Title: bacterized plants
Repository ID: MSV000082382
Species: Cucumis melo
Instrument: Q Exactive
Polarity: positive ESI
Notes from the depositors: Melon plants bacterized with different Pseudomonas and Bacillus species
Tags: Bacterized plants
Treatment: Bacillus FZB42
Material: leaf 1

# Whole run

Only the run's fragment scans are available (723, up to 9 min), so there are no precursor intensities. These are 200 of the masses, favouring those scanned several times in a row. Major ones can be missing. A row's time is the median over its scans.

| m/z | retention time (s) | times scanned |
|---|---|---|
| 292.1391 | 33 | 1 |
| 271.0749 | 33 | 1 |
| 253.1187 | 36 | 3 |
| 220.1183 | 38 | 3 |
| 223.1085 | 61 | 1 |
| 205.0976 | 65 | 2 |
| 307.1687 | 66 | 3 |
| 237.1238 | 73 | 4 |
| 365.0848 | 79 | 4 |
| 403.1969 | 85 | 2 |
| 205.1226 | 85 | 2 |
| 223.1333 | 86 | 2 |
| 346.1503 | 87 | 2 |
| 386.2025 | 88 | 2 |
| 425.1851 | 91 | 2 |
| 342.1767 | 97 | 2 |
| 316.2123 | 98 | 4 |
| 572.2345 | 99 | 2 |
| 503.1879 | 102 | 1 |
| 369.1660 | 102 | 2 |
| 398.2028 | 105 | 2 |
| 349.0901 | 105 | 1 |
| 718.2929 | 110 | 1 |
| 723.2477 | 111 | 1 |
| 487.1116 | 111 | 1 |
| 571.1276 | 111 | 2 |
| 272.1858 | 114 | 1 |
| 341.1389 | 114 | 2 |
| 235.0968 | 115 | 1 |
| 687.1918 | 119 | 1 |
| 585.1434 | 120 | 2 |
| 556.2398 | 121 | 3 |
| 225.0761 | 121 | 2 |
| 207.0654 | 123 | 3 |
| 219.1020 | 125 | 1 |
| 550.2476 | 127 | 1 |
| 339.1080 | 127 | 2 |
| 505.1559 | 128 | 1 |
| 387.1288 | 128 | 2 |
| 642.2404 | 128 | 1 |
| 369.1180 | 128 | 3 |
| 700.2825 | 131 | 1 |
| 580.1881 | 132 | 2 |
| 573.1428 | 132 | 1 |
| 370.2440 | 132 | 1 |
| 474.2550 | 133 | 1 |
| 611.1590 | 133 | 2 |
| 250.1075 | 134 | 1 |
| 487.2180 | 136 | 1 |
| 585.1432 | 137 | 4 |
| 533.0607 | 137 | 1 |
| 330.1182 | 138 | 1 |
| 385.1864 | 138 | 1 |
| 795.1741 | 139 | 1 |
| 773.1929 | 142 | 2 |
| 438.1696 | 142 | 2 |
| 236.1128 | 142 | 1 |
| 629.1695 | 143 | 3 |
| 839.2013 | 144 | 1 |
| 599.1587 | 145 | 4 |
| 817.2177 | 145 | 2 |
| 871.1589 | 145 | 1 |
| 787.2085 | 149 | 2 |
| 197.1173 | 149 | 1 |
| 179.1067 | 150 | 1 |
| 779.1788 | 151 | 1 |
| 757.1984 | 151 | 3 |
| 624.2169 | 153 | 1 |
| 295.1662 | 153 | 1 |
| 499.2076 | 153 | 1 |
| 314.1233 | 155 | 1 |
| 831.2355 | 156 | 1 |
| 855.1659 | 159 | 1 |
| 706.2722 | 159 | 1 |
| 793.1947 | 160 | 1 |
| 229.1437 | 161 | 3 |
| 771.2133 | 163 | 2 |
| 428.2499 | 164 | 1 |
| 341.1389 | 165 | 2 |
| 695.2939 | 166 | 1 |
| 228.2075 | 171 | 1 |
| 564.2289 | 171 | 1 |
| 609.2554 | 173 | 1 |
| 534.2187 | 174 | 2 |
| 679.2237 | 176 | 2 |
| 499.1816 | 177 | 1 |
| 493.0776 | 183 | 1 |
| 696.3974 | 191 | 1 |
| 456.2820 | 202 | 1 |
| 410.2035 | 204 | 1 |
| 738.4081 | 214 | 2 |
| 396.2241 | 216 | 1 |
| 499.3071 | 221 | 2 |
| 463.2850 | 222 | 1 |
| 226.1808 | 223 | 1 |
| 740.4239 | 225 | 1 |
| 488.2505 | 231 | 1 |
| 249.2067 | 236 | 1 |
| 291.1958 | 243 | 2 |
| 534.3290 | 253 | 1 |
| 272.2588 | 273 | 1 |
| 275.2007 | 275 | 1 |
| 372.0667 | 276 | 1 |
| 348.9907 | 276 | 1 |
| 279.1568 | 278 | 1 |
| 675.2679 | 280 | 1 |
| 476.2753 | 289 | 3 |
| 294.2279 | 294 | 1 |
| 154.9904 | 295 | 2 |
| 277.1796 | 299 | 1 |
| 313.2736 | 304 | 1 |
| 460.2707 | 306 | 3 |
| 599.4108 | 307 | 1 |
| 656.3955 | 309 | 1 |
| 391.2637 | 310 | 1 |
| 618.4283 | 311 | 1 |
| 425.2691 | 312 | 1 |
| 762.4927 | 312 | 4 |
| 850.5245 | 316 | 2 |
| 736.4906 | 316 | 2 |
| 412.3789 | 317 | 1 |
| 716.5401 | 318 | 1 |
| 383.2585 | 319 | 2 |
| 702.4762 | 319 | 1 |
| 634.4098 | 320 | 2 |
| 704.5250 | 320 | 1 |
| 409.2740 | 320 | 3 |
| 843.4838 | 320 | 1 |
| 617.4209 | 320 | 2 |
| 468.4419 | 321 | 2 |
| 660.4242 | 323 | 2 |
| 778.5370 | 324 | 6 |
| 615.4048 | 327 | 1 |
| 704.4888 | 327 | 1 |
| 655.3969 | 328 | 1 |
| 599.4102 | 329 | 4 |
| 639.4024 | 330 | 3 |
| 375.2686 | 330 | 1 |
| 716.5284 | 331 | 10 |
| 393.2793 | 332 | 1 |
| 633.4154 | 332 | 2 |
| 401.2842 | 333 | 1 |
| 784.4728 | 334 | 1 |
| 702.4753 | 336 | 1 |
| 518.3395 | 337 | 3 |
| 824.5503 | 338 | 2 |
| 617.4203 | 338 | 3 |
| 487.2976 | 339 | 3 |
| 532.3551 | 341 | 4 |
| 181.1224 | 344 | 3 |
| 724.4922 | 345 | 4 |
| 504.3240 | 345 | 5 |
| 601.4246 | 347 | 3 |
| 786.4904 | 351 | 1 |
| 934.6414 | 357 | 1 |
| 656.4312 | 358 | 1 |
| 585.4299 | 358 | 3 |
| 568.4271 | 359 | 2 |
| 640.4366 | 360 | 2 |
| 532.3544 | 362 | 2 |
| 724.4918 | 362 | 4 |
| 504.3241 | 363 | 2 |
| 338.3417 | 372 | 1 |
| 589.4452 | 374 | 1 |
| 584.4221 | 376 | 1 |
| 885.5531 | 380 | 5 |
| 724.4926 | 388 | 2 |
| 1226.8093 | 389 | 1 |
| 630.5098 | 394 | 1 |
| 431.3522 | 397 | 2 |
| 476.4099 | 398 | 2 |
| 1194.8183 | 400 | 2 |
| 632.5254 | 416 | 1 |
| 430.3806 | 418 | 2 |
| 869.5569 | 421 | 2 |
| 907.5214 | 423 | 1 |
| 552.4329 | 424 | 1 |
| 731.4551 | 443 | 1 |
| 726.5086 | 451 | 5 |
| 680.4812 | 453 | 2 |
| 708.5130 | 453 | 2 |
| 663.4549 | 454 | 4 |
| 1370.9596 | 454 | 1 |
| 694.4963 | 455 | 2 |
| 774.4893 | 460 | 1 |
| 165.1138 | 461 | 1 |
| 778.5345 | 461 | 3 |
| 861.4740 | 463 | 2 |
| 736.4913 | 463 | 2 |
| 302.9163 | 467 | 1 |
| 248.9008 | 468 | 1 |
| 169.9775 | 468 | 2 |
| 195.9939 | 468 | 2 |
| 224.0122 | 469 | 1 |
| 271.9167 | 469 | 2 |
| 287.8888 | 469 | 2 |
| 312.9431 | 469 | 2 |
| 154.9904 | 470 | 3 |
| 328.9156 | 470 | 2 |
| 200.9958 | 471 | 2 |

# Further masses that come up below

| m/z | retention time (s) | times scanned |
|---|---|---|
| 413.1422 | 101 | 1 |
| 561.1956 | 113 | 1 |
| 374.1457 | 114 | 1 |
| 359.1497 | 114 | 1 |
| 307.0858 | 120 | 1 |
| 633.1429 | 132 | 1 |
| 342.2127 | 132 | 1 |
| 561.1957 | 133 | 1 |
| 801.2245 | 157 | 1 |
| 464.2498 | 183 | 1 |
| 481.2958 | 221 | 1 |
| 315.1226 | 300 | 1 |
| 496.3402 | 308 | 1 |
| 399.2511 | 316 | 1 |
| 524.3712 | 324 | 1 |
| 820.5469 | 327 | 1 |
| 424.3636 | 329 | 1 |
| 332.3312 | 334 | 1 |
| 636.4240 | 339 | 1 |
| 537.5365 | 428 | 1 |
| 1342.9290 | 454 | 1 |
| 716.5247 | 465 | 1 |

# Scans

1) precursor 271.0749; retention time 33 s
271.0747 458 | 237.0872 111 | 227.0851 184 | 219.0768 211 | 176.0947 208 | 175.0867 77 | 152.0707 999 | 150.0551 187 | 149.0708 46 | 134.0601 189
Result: [M+H]+ of C11H14N2O4S; best candidate, uncertain: Cc1ncc(CO)c(C2NC(C(=O)O)CS2)c1O. Class: Carboxylic acids and derivatives.
Possible structures for C11H14N2O4S [M+H]+ (probability):
  0.56 Cc1ncc(CO)c(C2NC(C(=O)O)CS2)c1O
  0.07 Cc1ncc(CO)c(C=NC(CS)C(=O)O)c1O (in silico)
  0.37 none of these
Assigned peaks:
  m/z 134.0601 C8H8NO+
  m/z 149.0708 C8H9N2O+
  m/z 150.0551 C8H8NO2+
  m/z 152.0707 C8H10NO2+
  m/z 175.0867 C10H11N2O+
  m/z 176.0947 C10H12N2O+•
  m/z 219.0768 C11H11N2O3+
  m/z 227.0851 C10H15N2O2S+
  m/z 237.0872 C11H13N2O4+
  m/z 271.0747 precursor

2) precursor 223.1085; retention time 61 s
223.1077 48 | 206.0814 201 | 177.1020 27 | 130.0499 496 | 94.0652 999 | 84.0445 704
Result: [M+H]+ of C11H14N2O3; best candidate, uncertain: H-glu(anilide)-oh, NC(CCC(=O)Nc1ccccc1)C(=O)O. Class: Carboxylic acids and derivatives.
Possible structures for C11H14N2O3 [M+H]+ (probability):
  0.68 H-glu(anilide)-oh, NC(CCC(=O)Nc1ccccc1)C(=O)O
  0.32 none of these
Assigned peaks:
  m/z 84.0445 C4H6NO+
  m/z 94.0652 C6H8N+
  m/z 130.0499 C5H8NO3+
  m/z 206.0814 C11H12NO3+
  m/z 223.1077 precursor

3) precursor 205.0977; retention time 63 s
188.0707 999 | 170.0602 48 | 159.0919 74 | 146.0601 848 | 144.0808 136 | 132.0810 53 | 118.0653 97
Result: Level 2: Tryptophan | C11H12N2O2 | [M+H]+ | NC(Cc1c[nH]c2ccccc12)C(=O)O Ambiguous: O=C(O)CNCc1c[nH]c2ccccc12 fits too. Compound class: Indoles and derivatives.
Assigned peaks:
  m/z 118.0653 C8H8N+
  m/z 132.0810 C9H10N+
  m/z 144.0808 C10H10N+
  m/z 146.0601 C9H8NO+
  m/z 159.0919 C10H11N2+
  m/z 170.0602 C11H8NO+
  m/z 188.0707 C11H10NO2+

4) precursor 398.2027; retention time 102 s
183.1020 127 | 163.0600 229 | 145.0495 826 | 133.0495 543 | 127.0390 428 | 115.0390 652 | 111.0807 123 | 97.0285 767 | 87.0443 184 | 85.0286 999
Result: [M+NH4]+ of C16H28O10; a weak lead is C=C(C)CCOC1OC(COC2OCC(O)C(O)C2O)C(O)C(O)C1O or something close to it. Class: Fatty Acyls.
Possible structures for C16H28O10 [M+NH4]+ (probability):
  0.08 C=C(C)CCOC1OC(COC2OCC(O)C(O)C2O)C(O)C(O)C1O
  0.05 C=C(C)CCOC1OC(COC2OC(CO)C(O)C2O)C(O)C(O)C1O
  0.05 CCC=CCOC1OC(COC2OCC(O)C(O)C2O)C(O)C(O)C1O
  0.82 none of these
Assigned peaks:
  m/z 85.0286 C4H5O2+
  m/z 87.0443 C4H7O2+
  m/z 97.0285 C5H5O2+
  m/z 111.0807 C7H11O+
  m/z 115.0390 C5H7O3+
  m/z 127.0390 C6H7O3+
  m/z 133.0495 C5H9O4+
  m/z 145.0495 C6H9O4+
  m/z 163.0600 C6H11O5+
  m/z 183.1020 C10H15O3+

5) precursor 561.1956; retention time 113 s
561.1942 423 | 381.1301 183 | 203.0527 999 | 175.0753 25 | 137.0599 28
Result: Likely Tanegoside (Not validated), COc1cc(C2OCC(C(OC3OC(CO)C(O)C(O)C3O)c3ccc(O)c(OC)c3)C2CO)ccc1O or a close isomer (C26H34O12, [M+Na]+). Class: Lignan glycosides.
Possible structures for C26H34O12 [M+Na]+ (probability):
  0.18 Tanegoside (Not validated), COc1cc(C2OCC(C(OC3OC(CO)C(O)C(O)C3O)c3ccc(O)c(OC)c3)C2CO)ccc1O
  0.82 none of these
Assigned peaks:
  m/z 203.0527 C6H12NaO6+
  m/z 381.1301 C20H22NaO6+
  m/z 561.1942 precursor

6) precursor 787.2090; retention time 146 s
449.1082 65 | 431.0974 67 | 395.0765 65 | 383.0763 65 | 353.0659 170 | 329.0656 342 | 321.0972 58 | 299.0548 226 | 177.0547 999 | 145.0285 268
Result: COc1cc(C=CC(=O)OCC2OC(OC3C(c4c(O)cc5oc(-c6ccc(O)c(O)c6)cc(=O)c5c4O)OC(CO)C(O)C3O)C(O)C(O)C2O)ccc1O or a close isomer (C37H38O19, [M+H]+). Class: Flavonoids.
Possible structures for C37H38O19 [M+H]+ (probability):
  0.19 COc1cc(C=CC(=O)OCC2OC(OC3C(c4c(O)cc5oc(-c6ccc(O)c(O)c6)cc(=O)c5c4O)OC(CO)C(O)C3O)C(O)C(O)C2O)ccc1O
  0.08 7-O-(6-feruoylglucosyl)isoorientin, COc1cc(C=CC(=O)OCC2OC(Oc3cc4oc(-c5ccc(O)c(O)c5)cc(=O)c4c(O)c3C3OC(CO)C(O)C(O)C3O)C(O)C(O)C2O)ccc1O
  0.73 none of these
Assigned peaks:
  m/z 145.0285 C9H5O2+
  m/z 177.0547 C10H9O3+
  m/z 299.0548 C16H11O6+
  m/z 321.0972 C16H17O7+
  m/z 329.0656 C17H13O7+
  m/z 353.0659 C19H13O7+
  m/z 383.0763 C20H15O8+
  m/z 395.0765 C21H15O8+
  m/z 431.0974 C21H19O10+
  m/z 449.1082 C21H21O11+

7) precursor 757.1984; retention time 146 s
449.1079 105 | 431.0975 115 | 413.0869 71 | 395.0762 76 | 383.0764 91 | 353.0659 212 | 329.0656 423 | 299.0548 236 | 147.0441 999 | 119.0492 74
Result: C36H36O18, [M+H]+: Isoorientin-2''-O-(6'''-(E)-P-coumaroyl)-glucoside or an isomer (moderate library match). O=C(C=Cc1ccc(O)cc1)OCC1OC(OC2C(c3c(O)cc4oc(-c5ccc(O)c(O)c5)cc(=O)c4c3O)OC(CO)C(O)C2O)C(O)C(O)C1O. Class: Flavonoids.
Assigned peaks:
  m/z 147.0441 C9H7O2+
  m/z 299.0548 C16H11O6+
  m/z 329.0656 C17H13O7+
  m/z 353.0659 C19H13O7+
  m/z 383.0764 C20H15O8+
  m/z 413.0869 C21H17O9+
  m/z 449.1079 C21H21O11+

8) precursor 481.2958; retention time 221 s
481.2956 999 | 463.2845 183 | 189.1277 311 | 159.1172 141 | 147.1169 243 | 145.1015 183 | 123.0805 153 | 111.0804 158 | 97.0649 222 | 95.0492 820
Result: Likely Cucurbitacin D, CC(C)(O)C=CC(=O)C(C)(O)C1C(O)CC2(C)C3CC=C4C(CC(O)C(=O)C4(C)C)C3(C)C(=O)CC12C or a close isomer (C30H44O7, [M+H-2H2O]+). Class: Steroids and steroid derivatives.
Possible structures (probability):
  0.24 Cucurbitacin D, CC(C)(O)C=CC(=O)C(C)(O)C1C(O)CC2(C)C3CC=C4C(CC(O)C(=O)C4(C)C)C3(C)C(=O)CC12C as [M+H-2H2O]+
  0.13 C=C(C)C=CC(=O)C(C)(O)C1C(O)CC2(C)C3CC=C4C(CC(O)C(=O)C4(C)C)C3(C)C(=O)CC12C as [M+H-H2O]+
  0.63 none of these
Assigned peaks:
  m/z 95.0492 C6H7O+
  m/z 97.0649 C6H9O+
  m/z 111.0804 C7H11O+
  m/z 123.0805 C8H11O+
  m/z 145.1015 C11H13+
  m/z 147.1169 C11H15+
  m/z 159.1172 C12H15+
  m/z 189.1277 C13H17O+
  m/z 463.2845 C30H39O4+
  m/z 481.2956 precursor

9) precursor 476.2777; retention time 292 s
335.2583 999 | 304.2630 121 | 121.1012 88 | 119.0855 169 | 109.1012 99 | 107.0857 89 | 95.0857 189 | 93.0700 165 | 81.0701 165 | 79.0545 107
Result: lysophosphatidylethanolamine; LPE 18:3; C23H42NO7P; [M+H]+. The chain is known only by its carbons and double bonds.
Assigned peaks:
  m/z 79.0545 C6H7+
  m/z 81.0701 C6H9+
  m/z 93.0700 C7H9+
  m/z 95.0857 C7H11+
  m/z 107.0857 C8H11+
  m/z 109.1012 C8H13+
  m/z 119.0855 C9H11+
  m/z 121.1012 C9H13+
  m/z 304.2630 C20H34NO+
  m/z 335.2583 C21H35O3+

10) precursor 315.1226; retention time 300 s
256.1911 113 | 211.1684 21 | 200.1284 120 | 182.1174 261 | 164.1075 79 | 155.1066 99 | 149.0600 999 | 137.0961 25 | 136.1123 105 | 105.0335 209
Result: [M+H]+ of C18H18O5, probably Diethylene glycol dibenzoate, O=C(OCCOCCOC(=O)c1ccccc1)c1ccccc1.
Possible structures for C18H18O5 [M+H]+ (probability):
  0.84 Diethylene glycol dibenzoate, O=C(OCCOCCOC(=O)c1ccccc1)c1ccccc1
  0.16 none of these
Assigned peaks:
  m/z 105.0335 C7H5O+ benzoyl
  m/z 149.0600 C9H9O2+

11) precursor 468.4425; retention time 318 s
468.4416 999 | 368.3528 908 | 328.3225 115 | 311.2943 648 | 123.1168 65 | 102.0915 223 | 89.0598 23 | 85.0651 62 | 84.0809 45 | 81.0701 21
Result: Likely CCCCCCCCCCCCCCCCCC(=O)OCCN1C(C)(C)CC(O)CC1(C)C or a close isomer (C29H57NO3, [M+H]+). Class: Fatty Acyls.
Assigned peaks:
  m/z 84.0809 C5H10N+
  m/z 85.0651 C5H9O+
  m/z 102.0915 C5H12NO+
  m/z 123.1168 C9H15+
  m/z 311.2943 C20H39O2+
  m/z 368.3528 C23H46NO2+
  m/z 468.4416 precursor

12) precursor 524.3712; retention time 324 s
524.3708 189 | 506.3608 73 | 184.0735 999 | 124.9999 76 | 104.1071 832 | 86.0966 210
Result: Level 3: LPC 18:0 | C26H54NO7P | [M+H]+. The spectrum gives chain length, not branching or attachment site.
Assigned peaks:
  m/z 86.0966 C5H12N+
  m/z 104.1071 C5H14NO+
  m/z 124.9999 C2H6O4P+
  m/z 184.0735 C5H15NO4P+
  m/z 506.3608 C26H53NO6P+
  m/z 524.3708 precursor

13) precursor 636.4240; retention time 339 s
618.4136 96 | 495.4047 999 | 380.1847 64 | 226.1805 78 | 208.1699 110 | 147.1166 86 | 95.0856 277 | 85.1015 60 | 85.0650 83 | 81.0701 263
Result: A weak lead: PE 27:1;O, C32H62NO9P, [M+H]+.
Assigned peaks:
  m/z 81.0701 C6H9+
  m/z 85.0650 C5H9O+
  m/z 85.1015 C6H13+
  m/z 95.0856 C7H11+
  m/z 147.1166 C11H15+
  m/z 208.1699 C13H22NO+
  m/z 226.1805 C13H24NO2+
  m/z 380.1847 C16H31NO7P+
  m/z 495.4047 C30H55O5+
  m/z 618.4136 C32H61NO8P+

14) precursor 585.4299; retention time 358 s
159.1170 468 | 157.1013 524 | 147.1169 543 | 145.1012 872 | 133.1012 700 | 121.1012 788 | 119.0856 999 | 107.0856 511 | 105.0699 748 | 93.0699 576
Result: C40H56O3, [M+H]+: Antheraxanthin or an isomer (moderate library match). C(=CC(C)=CC=CC=C(C)C=CC=C(C)C=CC1=C(C)CC(O)CC1(C)C)C=C(C)C=CC12OC1(C)CC(O)CC2(C)C. Class: Lipids and lipid-like molecules / Prenol lipids.
Assigned peaks:
  m/z 93.0699 C7H9+
  m/z 105.0699 C8H9+
  m/z 107.0856 C8H11+
  m/z 119.0856 C9H11+
  m/z 121.1012 C9H13+
  m/z 133.1012 C10H13+
  m/z 145.1012 C11H13+
  m/z 147.1169 C11H15+
  m/z 157.1013 C12H13+
  m/z 159.1170 C12H15+

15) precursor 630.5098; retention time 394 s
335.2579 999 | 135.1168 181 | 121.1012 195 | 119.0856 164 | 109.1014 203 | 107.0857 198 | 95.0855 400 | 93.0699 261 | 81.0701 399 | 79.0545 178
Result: diacylglycerol; DG 18:3_18:3; C39H64O5; [M+NH4]+. Double-bond positions are not determined.
Assigned peaks:
  m/z 79.0545 C6H7+
  m/z 81.0701 C6H9+
  m/z 93.0699 C7H9+
  m/z 95.0855 C7H11+
  m/z 107.0857 C8H11+
  m/z 109.1014 C8H13+
  m/z 119.0856 C9H11+
  m/z 121.1012 C9H13+
  m/z 135.1168 C10H15+
  m/z 335.2579 C21H35O3+

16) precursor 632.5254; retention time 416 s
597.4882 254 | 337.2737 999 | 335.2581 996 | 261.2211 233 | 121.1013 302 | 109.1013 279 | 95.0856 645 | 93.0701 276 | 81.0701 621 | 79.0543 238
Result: Fragments are those of a diacylglycerol. Mass fits DG 18:2_18:3, C39H66O5, as [M+NH4]+. Double-bond positions are not determined.
Assigned peaks:
  m/z 79.0543 C6H7+
  m/z 81.0701 C6H9+
  m/z 93.0701 C7H9+
  m/z 95.0856 C7H11+
  m/z 109.1013 C8H13+
  m/z 121.1013 C9H13+
  m/z 261.2211 C18H29O+
  m/z 335.2581 C21H35O3+
  m/z 337.2737 C21H37O3+
  m/z 597.4882 C39H65O4+

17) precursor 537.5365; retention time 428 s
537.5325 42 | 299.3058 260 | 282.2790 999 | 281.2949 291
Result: Likely N-[2-(hexadecanoylamino)ethyl]hexadecanamide, CCCCCCCCCCCCCCCC(=O)NCCNC(=O)CCCCCCCCCCCCCCC or a close isomer (C34H68N2O2, [M+H]+). Class: Fatty Acyls.
Assigned peaks:
  m/z 281.2949 C18H37N2+
  m/z 282.2790 C18H36NO+
  m/z 299.3058 C18H39N2O+
  m/z 537.5325 precursor

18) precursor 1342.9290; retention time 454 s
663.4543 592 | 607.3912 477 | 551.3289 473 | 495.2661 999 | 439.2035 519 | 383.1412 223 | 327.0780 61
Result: [2M+NH4]+ of C42H63O4P; best candidate, uncertain: Tris(2,4-di-tert-butylphenyl)phosphate, CC(C)(C)c1ccc(OP(=O)(Oc2ccc(C(C)(C)C)cc2C(C)(C)C)Oc2ccc(C(C)(C)C)cc2C(C)(C)C)c(C(C)(C)C)c1. Another ion of the same compound would help confirm this.
Assigned peaks:
  m/z 327.0780 C18H16O4P+
  m/z 383.1412 C22H24O4P+
  m/z 439.2035 C26H32O4P+
  m/z 495.2661 C30H40O4P+

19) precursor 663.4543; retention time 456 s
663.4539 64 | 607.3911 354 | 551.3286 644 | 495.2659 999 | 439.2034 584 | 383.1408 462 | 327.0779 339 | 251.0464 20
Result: Elutes with scan 18, and together they fit one molecule, C42H63O4P, as [2M+NH4]+ there and [M+H]+ here. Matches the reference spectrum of Tris(2,4-di-tert-butylphenyl)phosphate. Formula C42H63O4P, ion [M+H]+, structure CC(C)(C)c1ccc(OP(=O)(Oc2ccc(C(C)(C)C)cc2C(C)(C)C)Oc2ccc(C(C)(C)C)cc2C(C)(C)C)c(C(C)(C)C)c1. Class: Organic acids and derivatives > Organic phosphoric acids and derivatives.
Assigned peaks:
  m/z 383.1408 C22H24O4P+
  m/z 439.2034 C26H32O4P+
  m/z 495.2659 C30H40O4P+
  m/z 551.3286 C34H48O4P+
  m/z 607.3911 C38H56O4P+
  m/z 663.4539 precursor

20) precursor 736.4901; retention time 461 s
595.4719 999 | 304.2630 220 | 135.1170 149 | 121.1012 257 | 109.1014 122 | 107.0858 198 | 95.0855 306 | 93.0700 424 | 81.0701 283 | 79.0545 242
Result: [M+H]+ of PE 36:6, C41H70NO8P (rule-based lipid annotation). Only the total of carbons and double bonds is known.
Assigned peaks:
  m/z 79.0545 C6H7+
  m/z 81.0701 C6H9+
  m/z 93.0700 C7H9+
  m/z 95.0855 C7H11+
  m/z 107.0858 C8H11+
  m/z 109.1014 C8H13+
  m/z 121.1012 C9H13+
  m/z 135.1170 C10H15+
  m/z 304.2630 C20H34NO+
  m/z 595.4719 C39H63O4+

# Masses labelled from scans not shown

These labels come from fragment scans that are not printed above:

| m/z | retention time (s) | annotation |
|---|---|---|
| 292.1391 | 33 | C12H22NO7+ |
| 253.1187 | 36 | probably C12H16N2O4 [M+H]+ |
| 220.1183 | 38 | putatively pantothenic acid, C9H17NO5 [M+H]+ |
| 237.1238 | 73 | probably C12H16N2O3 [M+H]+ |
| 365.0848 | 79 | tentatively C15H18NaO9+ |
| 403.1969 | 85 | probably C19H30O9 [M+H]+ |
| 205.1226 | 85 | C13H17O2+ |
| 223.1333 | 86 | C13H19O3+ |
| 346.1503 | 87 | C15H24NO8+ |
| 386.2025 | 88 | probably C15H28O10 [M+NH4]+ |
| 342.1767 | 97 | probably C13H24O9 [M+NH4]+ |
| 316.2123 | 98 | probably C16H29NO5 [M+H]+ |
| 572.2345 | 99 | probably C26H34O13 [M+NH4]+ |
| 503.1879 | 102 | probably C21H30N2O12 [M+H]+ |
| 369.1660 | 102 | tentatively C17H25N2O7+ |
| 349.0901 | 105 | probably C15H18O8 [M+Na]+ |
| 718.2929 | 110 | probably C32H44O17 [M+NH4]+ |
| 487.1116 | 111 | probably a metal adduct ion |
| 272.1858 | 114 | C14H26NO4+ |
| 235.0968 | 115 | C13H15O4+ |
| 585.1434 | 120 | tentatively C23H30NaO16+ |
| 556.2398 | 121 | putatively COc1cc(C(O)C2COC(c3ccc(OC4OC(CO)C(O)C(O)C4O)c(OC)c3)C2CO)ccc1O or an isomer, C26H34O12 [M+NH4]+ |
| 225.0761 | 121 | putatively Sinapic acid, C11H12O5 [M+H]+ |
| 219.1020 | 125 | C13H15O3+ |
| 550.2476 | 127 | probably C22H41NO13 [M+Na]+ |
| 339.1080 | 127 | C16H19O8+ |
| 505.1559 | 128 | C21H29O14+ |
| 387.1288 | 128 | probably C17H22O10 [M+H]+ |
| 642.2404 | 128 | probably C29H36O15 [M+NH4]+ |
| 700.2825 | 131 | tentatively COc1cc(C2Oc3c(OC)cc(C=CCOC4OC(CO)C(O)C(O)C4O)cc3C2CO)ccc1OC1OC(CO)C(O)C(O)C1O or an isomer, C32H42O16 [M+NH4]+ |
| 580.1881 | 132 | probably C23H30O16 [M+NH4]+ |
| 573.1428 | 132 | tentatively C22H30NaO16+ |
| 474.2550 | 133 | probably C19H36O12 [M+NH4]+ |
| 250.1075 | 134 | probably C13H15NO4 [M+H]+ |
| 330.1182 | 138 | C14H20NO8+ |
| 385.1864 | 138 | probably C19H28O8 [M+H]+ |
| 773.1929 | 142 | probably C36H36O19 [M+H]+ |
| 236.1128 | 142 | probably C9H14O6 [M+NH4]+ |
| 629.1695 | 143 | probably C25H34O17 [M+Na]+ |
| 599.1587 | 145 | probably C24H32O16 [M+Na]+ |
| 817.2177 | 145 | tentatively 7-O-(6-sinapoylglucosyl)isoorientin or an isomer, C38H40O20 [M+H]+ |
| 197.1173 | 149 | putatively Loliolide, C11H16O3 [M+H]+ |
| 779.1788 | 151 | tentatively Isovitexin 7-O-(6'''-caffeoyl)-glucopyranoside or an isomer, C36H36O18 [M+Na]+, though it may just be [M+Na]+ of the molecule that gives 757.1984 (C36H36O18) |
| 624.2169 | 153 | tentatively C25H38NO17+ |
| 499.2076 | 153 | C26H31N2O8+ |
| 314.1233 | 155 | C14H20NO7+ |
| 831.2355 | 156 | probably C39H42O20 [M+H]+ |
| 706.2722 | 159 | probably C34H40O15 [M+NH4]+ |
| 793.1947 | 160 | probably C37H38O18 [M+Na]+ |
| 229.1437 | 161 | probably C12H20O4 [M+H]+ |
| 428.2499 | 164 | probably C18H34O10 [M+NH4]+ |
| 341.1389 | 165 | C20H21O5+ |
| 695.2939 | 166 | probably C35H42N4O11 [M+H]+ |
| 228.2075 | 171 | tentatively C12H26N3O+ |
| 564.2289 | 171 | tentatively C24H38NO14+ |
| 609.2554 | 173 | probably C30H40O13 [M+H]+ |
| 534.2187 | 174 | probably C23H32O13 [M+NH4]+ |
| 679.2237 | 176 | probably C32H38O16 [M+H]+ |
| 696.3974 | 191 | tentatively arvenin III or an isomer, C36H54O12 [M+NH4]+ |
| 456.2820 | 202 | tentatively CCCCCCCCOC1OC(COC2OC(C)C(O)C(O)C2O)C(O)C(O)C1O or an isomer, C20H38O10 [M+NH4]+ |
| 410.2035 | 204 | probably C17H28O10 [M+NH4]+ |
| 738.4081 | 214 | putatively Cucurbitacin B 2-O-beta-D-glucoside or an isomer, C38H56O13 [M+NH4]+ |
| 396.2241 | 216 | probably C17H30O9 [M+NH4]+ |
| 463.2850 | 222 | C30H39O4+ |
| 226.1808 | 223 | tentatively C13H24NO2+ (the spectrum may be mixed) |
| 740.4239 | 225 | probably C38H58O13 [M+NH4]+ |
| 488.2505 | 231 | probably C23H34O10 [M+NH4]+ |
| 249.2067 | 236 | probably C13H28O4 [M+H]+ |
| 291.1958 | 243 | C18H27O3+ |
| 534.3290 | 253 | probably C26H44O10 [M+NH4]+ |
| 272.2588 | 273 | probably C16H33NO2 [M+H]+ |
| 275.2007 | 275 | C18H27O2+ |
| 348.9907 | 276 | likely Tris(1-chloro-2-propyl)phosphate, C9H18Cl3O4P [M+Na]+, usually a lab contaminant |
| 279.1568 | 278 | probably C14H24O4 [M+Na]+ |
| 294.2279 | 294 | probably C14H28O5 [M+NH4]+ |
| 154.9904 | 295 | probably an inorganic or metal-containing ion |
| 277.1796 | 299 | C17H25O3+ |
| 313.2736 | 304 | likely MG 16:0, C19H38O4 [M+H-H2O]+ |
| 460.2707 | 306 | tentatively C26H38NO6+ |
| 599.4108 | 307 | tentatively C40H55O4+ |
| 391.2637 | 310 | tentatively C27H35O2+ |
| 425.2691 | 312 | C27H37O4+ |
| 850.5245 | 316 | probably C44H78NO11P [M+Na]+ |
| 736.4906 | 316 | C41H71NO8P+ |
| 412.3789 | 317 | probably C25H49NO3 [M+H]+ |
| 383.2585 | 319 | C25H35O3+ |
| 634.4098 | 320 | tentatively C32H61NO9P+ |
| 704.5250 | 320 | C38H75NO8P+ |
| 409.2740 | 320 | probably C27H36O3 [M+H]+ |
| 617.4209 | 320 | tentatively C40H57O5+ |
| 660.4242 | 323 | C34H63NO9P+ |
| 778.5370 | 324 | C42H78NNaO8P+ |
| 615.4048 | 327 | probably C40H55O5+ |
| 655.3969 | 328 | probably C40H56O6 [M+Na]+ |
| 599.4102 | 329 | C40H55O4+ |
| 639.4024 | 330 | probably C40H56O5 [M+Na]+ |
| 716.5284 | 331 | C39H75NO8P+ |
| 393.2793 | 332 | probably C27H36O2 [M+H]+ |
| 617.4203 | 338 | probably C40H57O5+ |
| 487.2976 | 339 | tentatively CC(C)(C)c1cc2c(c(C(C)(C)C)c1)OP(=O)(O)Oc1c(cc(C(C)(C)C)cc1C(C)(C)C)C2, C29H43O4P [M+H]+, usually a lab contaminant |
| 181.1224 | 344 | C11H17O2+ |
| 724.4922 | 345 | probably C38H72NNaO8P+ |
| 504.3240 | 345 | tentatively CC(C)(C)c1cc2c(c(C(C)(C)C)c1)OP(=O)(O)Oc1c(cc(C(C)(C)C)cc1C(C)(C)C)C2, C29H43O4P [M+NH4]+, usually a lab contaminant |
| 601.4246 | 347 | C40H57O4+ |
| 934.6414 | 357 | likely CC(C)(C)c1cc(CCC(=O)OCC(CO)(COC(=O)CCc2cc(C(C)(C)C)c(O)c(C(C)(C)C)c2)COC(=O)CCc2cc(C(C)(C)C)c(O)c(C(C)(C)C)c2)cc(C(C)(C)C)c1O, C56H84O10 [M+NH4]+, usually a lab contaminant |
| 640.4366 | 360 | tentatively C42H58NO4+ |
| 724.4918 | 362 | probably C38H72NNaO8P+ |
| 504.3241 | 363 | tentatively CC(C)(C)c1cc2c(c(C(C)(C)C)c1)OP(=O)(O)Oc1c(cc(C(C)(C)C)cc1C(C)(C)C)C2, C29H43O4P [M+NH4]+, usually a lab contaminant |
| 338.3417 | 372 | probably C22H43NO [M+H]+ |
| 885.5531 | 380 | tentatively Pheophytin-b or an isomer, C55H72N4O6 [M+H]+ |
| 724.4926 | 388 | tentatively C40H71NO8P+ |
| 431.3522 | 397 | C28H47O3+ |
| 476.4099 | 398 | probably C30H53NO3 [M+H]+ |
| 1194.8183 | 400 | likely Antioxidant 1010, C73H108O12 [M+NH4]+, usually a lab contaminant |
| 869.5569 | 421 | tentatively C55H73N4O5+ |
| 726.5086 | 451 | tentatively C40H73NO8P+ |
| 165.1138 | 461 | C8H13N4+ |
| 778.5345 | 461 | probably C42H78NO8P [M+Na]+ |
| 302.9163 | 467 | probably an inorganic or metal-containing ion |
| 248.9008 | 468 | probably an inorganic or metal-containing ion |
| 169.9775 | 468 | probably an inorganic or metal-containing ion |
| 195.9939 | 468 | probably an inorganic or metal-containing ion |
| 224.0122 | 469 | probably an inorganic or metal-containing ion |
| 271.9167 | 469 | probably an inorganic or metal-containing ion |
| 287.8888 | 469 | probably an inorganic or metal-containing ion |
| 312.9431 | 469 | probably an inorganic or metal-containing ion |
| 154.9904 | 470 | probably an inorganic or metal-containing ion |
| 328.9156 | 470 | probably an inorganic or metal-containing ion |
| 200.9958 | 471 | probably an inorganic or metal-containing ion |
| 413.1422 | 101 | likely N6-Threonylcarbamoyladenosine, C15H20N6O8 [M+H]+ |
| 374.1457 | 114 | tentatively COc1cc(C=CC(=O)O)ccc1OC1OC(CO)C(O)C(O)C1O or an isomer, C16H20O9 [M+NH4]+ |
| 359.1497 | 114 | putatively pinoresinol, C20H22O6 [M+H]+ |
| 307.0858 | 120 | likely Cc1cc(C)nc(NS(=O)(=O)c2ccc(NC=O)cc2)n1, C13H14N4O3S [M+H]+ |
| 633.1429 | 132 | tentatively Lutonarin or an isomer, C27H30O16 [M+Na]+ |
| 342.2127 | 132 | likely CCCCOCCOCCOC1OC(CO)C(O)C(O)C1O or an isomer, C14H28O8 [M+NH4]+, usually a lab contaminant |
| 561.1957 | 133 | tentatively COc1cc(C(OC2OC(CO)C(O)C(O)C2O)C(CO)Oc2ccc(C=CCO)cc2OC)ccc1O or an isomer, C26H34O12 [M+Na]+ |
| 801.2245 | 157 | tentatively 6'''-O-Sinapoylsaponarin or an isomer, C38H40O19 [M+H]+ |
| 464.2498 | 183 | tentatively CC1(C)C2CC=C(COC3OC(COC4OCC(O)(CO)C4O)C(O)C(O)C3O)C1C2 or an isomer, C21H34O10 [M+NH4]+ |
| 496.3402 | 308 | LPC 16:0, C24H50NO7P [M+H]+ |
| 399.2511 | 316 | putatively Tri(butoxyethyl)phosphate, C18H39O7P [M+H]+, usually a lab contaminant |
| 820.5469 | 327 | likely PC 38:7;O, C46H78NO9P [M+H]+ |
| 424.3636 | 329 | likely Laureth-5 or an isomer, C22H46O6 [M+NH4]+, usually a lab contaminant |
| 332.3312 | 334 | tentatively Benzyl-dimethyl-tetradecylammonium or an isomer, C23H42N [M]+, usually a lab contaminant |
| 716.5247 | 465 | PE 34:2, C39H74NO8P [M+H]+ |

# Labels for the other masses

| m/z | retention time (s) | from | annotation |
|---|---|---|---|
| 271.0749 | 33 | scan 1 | tentatively Cc1ncc(CO)c(C2NC(C(=O)O)CS2)c1O, C11H14N2O4S [M+H]+ |
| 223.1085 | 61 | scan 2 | tentatively H-glu(anilide)-oh, C11H14N2O3 [M+H]+ |
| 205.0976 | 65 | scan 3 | putatively Tryptophan or an isomer, C11H12N2O2 [M+H]+ |
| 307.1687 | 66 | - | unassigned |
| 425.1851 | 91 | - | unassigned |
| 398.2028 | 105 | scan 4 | tentatively C=C(C)CCOC1OC(COC2OCC(O)C(O)C2O)C(O)C(O)C1O or an isomer, C16H28O10 [M+NH4]+ |
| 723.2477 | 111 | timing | probably [M+Na]+ of the molecule that gives 718.2929 (C32H44O17) |
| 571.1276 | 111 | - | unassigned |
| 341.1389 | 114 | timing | probably [M+H-H2O]+ of the molecule that gives 359.1497 (putatively pinoresinol) |
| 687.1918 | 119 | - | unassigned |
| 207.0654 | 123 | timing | probably [M+H-H2O]+ of the molecule that gives 225.0761 (putatively Sinapic acid) |
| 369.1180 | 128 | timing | probably [M+H-H2O]+ of the molecule that gives 387.1288 (C17H22O10) |
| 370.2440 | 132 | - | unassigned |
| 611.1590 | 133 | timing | probably [M+H]+ of the molecule that gives 633.1429 (tentatively Lutonarin or an isomer) |
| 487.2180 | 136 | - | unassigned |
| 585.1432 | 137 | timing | probably [M+Na]+ of the molecule that gives 580.1881 (C23H30O16) |
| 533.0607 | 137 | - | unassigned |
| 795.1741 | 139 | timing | probably [M+Na]+ of the molecule that gives 773.1929 (C36H36O19) |
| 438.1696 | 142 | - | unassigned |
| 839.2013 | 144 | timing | probably [M+Na]+ of the molecule that gives 817.2177 (tentatively 7-O-(6-sinapoylglucosyl)isoorientin or an isomer) |
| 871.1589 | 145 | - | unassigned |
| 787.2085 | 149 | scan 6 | COc1cc(C=CC(=O)OCC2OC(OC3C(c4c(O)cc5oc(-c6ccc(O)c(O)c6)cc(=O)c5c4O)OC(CO)C(O)C3O)C(O)C(O)C2O)ccc1O or an isomer, C37H38O19 [M+H]+ |
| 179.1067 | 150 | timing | probably [M+H-H2O]+ of the molecule that gives 197.1173 (putatively Loliolide) |
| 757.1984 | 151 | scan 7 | tentatively Isoorientin-2''-O-(6'''-(E)-P-coumaroyl)-glucoside or an isomer, C36H36O18 [M+H]+ |
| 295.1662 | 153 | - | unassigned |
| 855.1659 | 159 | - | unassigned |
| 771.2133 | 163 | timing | probably [M+H]+ of the molecule that gives 793.1947 (C37H38O18) |
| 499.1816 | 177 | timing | probably [M+H-H2O]+ of the molecule that gives 534.2187 (C23H32O13) |
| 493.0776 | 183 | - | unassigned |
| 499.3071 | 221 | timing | probably [M+H-H2O]+ of the molecule that gives 481.2958 (likely Cucurbitacin D or an isomer) |
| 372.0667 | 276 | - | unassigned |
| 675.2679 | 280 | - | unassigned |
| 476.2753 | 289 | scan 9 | LPE 18:3, C23H42NO7P [M+H]+ |
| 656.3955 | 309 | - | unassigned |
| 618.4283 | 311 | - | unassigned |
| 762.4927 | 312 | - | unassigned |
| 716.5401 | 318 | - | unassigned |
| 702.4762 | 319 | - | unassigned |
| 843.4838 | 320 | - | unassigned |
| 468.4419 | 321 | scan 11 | likely CCCCCCCCCCCCCCCCCC(=O)OCCN1C(C)(C)CC(O)CC1(C)C or an isomer, C29H57NO3 [M+H]+, usually a lab contaminant |
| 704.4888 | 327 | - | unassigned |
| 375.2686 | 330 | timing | probably [M+H-H2O]+ of the molecule that gives 393.2793 (C27H36O2) |
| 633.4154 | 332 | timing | probably [M+H]+ of the molecule that gives 655.3969 (C40H56O6) |
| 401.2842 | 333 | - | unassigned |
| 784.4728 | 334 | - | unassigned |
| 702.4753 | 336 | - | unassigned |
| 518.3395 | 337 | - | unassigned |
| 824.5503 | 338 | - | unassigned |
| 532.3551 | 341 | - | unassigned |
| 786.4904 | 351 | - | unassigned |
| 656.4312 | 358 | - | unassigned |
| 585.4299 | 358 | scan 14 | tentatively Antheraxanthin or an isomer, C40H56O3 [M+H]+ |
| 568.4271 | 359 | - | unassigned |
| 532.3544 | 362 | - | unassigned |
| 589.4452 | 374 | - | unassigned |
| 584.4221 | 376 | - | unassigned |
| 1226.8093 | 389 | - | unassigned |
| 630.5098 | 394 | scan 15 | DG 18:3_18:3, C39H64O5 [M+NH4]+ |
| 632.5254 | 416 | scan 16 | DG 18:2_18:3, C39H66O5 [M+NH4]+ |
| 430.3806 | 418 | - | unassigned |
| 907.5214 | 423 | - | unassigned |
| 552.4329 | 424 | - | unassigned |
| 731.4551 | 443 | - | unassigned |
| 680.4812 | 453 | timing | probably [M+NH4]+ of the molecule that gives 663.4549 (putatively Tris(2,4-di-tert-butylphenyl)phosphate), usually a lab contaminant |
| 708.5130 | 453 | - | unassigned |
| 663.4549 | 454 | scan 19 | putatively Tris(2,4-di-tert-butylphenyl)phosphate, C42H63O4P [M+H]+, usually a lab contaminant |
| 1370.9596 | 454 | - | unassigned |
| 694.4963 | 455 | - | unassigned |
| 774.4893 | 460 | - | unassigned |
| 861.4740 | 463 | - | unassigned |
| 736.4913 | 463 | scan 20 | PE 36:6, C41H70NO8P [M+H]+ |
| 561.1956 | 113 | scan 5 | likely Tanegoside (Not validated) or an isomer, C26H34O12 [M+Na]+ |
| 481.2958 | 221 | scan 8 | likely Cucurbitacin D or an isomer, C30H44O7 [M+H-2H2O]+ |
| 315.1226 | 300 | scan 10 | likely Diethylene glycol dibenzoate, C18H18O5 [M+H]+, usually a lab contaminant |
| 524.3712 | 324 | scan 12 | LPC 18:0, C26H54NO7P [M+H]+ |
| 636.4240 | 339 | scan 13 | tentatively PE 27:1;O, C32H62NO9P [M+H]+ |
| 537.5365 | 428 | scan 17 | likely N-[2-(hexadecanoylamino)ethyl]hexadecanamide or an isomer, C34H68N2O2 [M+H]+, usually a lab contaminant |
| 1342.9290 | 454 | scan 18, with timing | probably [2M+NH4]+ of the molecule that gives 663.4549 (putatively Tris(2,4-di-tert-butylphenyl)phosphate), usually a lab contaminant |

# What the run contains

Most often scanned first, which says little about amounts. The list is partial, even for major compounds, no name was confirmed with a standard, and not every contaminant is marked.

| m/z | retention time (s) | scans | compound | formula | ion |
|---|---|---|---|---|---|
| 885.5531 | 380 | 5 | tentatively Pheophytin-b or an isomer | C55H72N4O6 | [M+H]+ |
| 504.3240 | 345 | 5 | tentatively CC(C)(C)c1cc2c(c(C(C)(C)C)c1)OP(=O)(O)Oc1c(cc(C(C)(C)C)cc1C(C)(C)C)C2, usually a lab contaminant | C29H43O4P | [M+NH4]+ |
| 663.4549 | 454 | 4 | putatively Tris(2,4-di-tert-butylphenyl)phosphate, usually a lab contaminant | C42H63O4P | [M+H]+ |
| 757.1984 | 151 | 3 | tentatively Isoorientin-2''-O-(6'''-(E)-P-coumaroyl)-glucoside or an isomer | C36H36O18 | [M+H]+ |
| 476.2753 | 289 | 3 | LPE 18:3 | C23H42NO7P | [M+H]+ |
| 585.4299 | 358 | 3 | tentatively Antheraxanthin or an isomer | C40H56O3 | [M+H]+ |
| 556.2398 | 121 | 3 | putatively COc1cc(C(O)C2COC(c3ccc(OC4OC(CO)C(O)C(O)C4O)c(OC)c3)C2CO)ccc1O or an isomer | C26H34O12 | [M+NH4]+ |
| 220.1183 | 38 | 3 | putatively pantothenic acid | C9H17NO5 | [M+H]+ |
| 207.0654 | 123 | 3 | putatively Sinapic acid | C11H12O5 | probably [M+H-H2O]+ |
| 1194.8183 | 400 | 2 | likely Antioxidant 1010, usually a lab contaminant | C73H108O12 | [M+NH4]+ |
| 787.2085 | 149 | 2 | COc1cc(C=CC(=O)OCC2OC(OC3C(c4c(O)cc5oc(-c6ccc(O)c(O)c6)cc(=O)c5c4O)OC(CO)C(O)C3O)C(O)C(O)C2O)ccc1O or an isomer | C37H38O19 | [M+H]+ |
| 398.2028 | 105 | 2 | tentatively C=C(C)CCOC1OC(COC2OCC(O)C(O)C2O)C(O)C(O)C1O or an isomer | C16H28O10 | [M+NH4]+ |
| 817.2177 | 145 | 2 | tentatively 7-O-(6-sinapoylglucosyl)isoorientin or an isomer | C38H40O20 | [M+H]+ |
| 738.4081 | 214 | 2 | putatively Cucurbitacin B 2-O-beta-D-glucoside or an isomer | C38H56O13 | [M+NH4]+ |
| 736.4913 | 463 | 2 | PE 36:6 | C41H70NO8P | [M+H]+ |
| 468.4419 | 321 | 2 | likely CCCCCCCCCCCCCCCCCC(=O)OCCN1C(C)(C)CC(O)CC1(C)C or an isomer, usually a lab contaminant | C29H57NO3 | [M+H]+ |
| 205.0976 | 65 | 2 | putatively Tryptophan or an isomer | C11H12N2O2 | [M+H]+ |
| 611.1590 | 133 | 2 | tentatively Lutonarin or an isomer | C27H30O16 | probably [M+H]+ |
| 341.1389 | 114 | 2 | putatively pinoresinol | C20H22O6 | probably [M+H-H2O]+ |
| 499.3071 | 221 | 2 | likely Cucurbitacin D or an isomer | C30H44O7 | probably [M+H-H2O]+ |
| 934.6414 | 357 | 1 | likely CC(C)(C)c1cc(CCC(=O)OCC(CO)(COC(=O)CCc2cc(C(C)(C)C)c(O)c(C(C)(C)C)c2)COC(=O)CCc2cc(C(C)(C)C)c(O)c(C(C)(C)C)c2)cc(C(C)(C)C)c1O, usually a lab contaminant | C56H84O10 | [M+NH4]+ |
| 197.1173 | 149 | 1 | putatively Loliolide | C11H16O3 | [M+H]+ |
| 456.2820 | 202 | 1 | tentatively CCCCCCCCOC1OC(COC2OC(C)C(O)C(O)C2O)C(O)C(O)C1O or an isomer | C20H38O10 | [M+NH4]+ |
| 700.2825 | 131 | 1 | tentatively COc1cc(C2Oc3c(OC)cc(C=CCOC4OC(CO)C(O)C(O)C4O)cc3C2CO)ccc1OC1OC(CO)C(O)C(O)C1O or an isomer | C32H42O16 | [M+NH4]+ |
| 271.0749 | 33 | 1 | tentatively Cc1ncc(CO)c(C2NC(C(=O)O)CS2)c1O | C11H14N2O4S | [M+H]+ |
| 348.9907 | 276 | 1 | likely Tris(1-chloro-2-propyl)phosphate, usually a lab contaminant | C9H18Cl3O4P | [M+Na]+ |
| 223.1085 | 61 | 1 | tentatively H-glu(anilide)-oh | C11H14N2O3 | [M+H]+ |
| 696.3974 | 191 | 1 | tentatively arvenin III or an isomer | C36H54O12 | [M+NH4]+ |
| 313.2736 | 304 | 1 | likely MG 16:0 | C19H38O4 | [M+H-H2O]+ |
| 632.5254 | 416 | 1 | DG 18:2_18:3 | C39H66O5 | [M+NH4]+ |
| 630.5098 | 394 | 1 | DG 18:3_18:3 | C39H64O5 | [M+NH4]+ |
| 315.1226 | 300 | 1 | likely Diethylene glycol dibenzoate, usually a lab contaminant | C18H18O5 | [M+H]+ |
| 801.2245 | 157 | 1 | tentatively 6'''-O-Sinapoylsaponarin or an isomer | C38H40O19 | [M+H]+ |
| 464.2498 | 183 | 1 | tentatively CC1(C)C2CC=C(COC3OC(COC4OCC(O)(CO)C4O)C(O)C(O)C3O)C1C2 or an isomer | C21H34O10 | [M+NH4]+ |
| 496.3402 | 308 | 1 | LPC 16:0 | C24H50NO7P | [M+H]+ |
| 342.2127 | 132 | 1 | likely CCCCOCCOCCOC1OC(CO)C(O)C(O)C1O or an isomer, usually a lab contaminant | C14H28O8 | [M+NH4]+ |
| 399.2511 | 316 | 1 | putatively Tri(butoxyethyl)phosphate, usually a lab contaminant | C18H39O7P | [M+H]+ |
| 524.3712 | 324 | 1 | LPC 18:0 | C26H54NO7P | [M+H]+ |
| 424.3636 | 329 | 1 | likely Laureth-5 or an isomer, usually a lab contaminant | C22H46O6 | [M+NH4]+ |
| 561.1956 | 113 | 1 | likely Tanegoside (Not validated) or an isomer | C26H34O12 | [M+Na]+ |
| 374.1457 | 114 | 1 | tentatively COc1cc(C=CC(=O)O)ccc1OC1OC(CO)C(O)C(O)C1O or an isomer | C16H20O9 | [M+NH4]+ |
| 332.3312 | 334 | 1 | tentatively Benzyl-dimethyl-tetradecylammonium or an isomer, usually a lab contaminant | C23H42N | [M]+ |
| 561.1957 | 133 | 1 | tentatively COc1cc(C(OC2OC(CO)C(O)C(O)C2O)C(CO)Oc2ccc(C=CCO)cc2OC)ccc1O or an isomer | C26H34O12 | [M+Na]+ |
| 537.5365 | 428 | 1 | likely N-[2-(hexadecanoylamino)ethyl]hexadecanamide or an isomer, usually a lab contaminant | C34H68N2O2 | [M+H]+ |
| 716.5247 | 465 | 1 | PE 34:2 | C39H74NO8P | [M+H]+ |
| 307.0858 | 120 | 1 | likely Cc1cc(C)nc(NS(=O)(=O)c2ccc(NC=O)cc2)n1 | C13H14N4O3S | [M+H]+ |
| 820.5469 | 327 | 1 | likely PC 38:7;O | C46H78NO9P | [M+H]+ |
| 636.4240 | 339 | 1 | tentatively PE 27:1;O | C32H62NO9P | [M+H]+ |
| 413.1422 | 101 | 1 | likely N6-Threonylcarbamoyladenosine | C15H20N6O8 | [M+H]+ |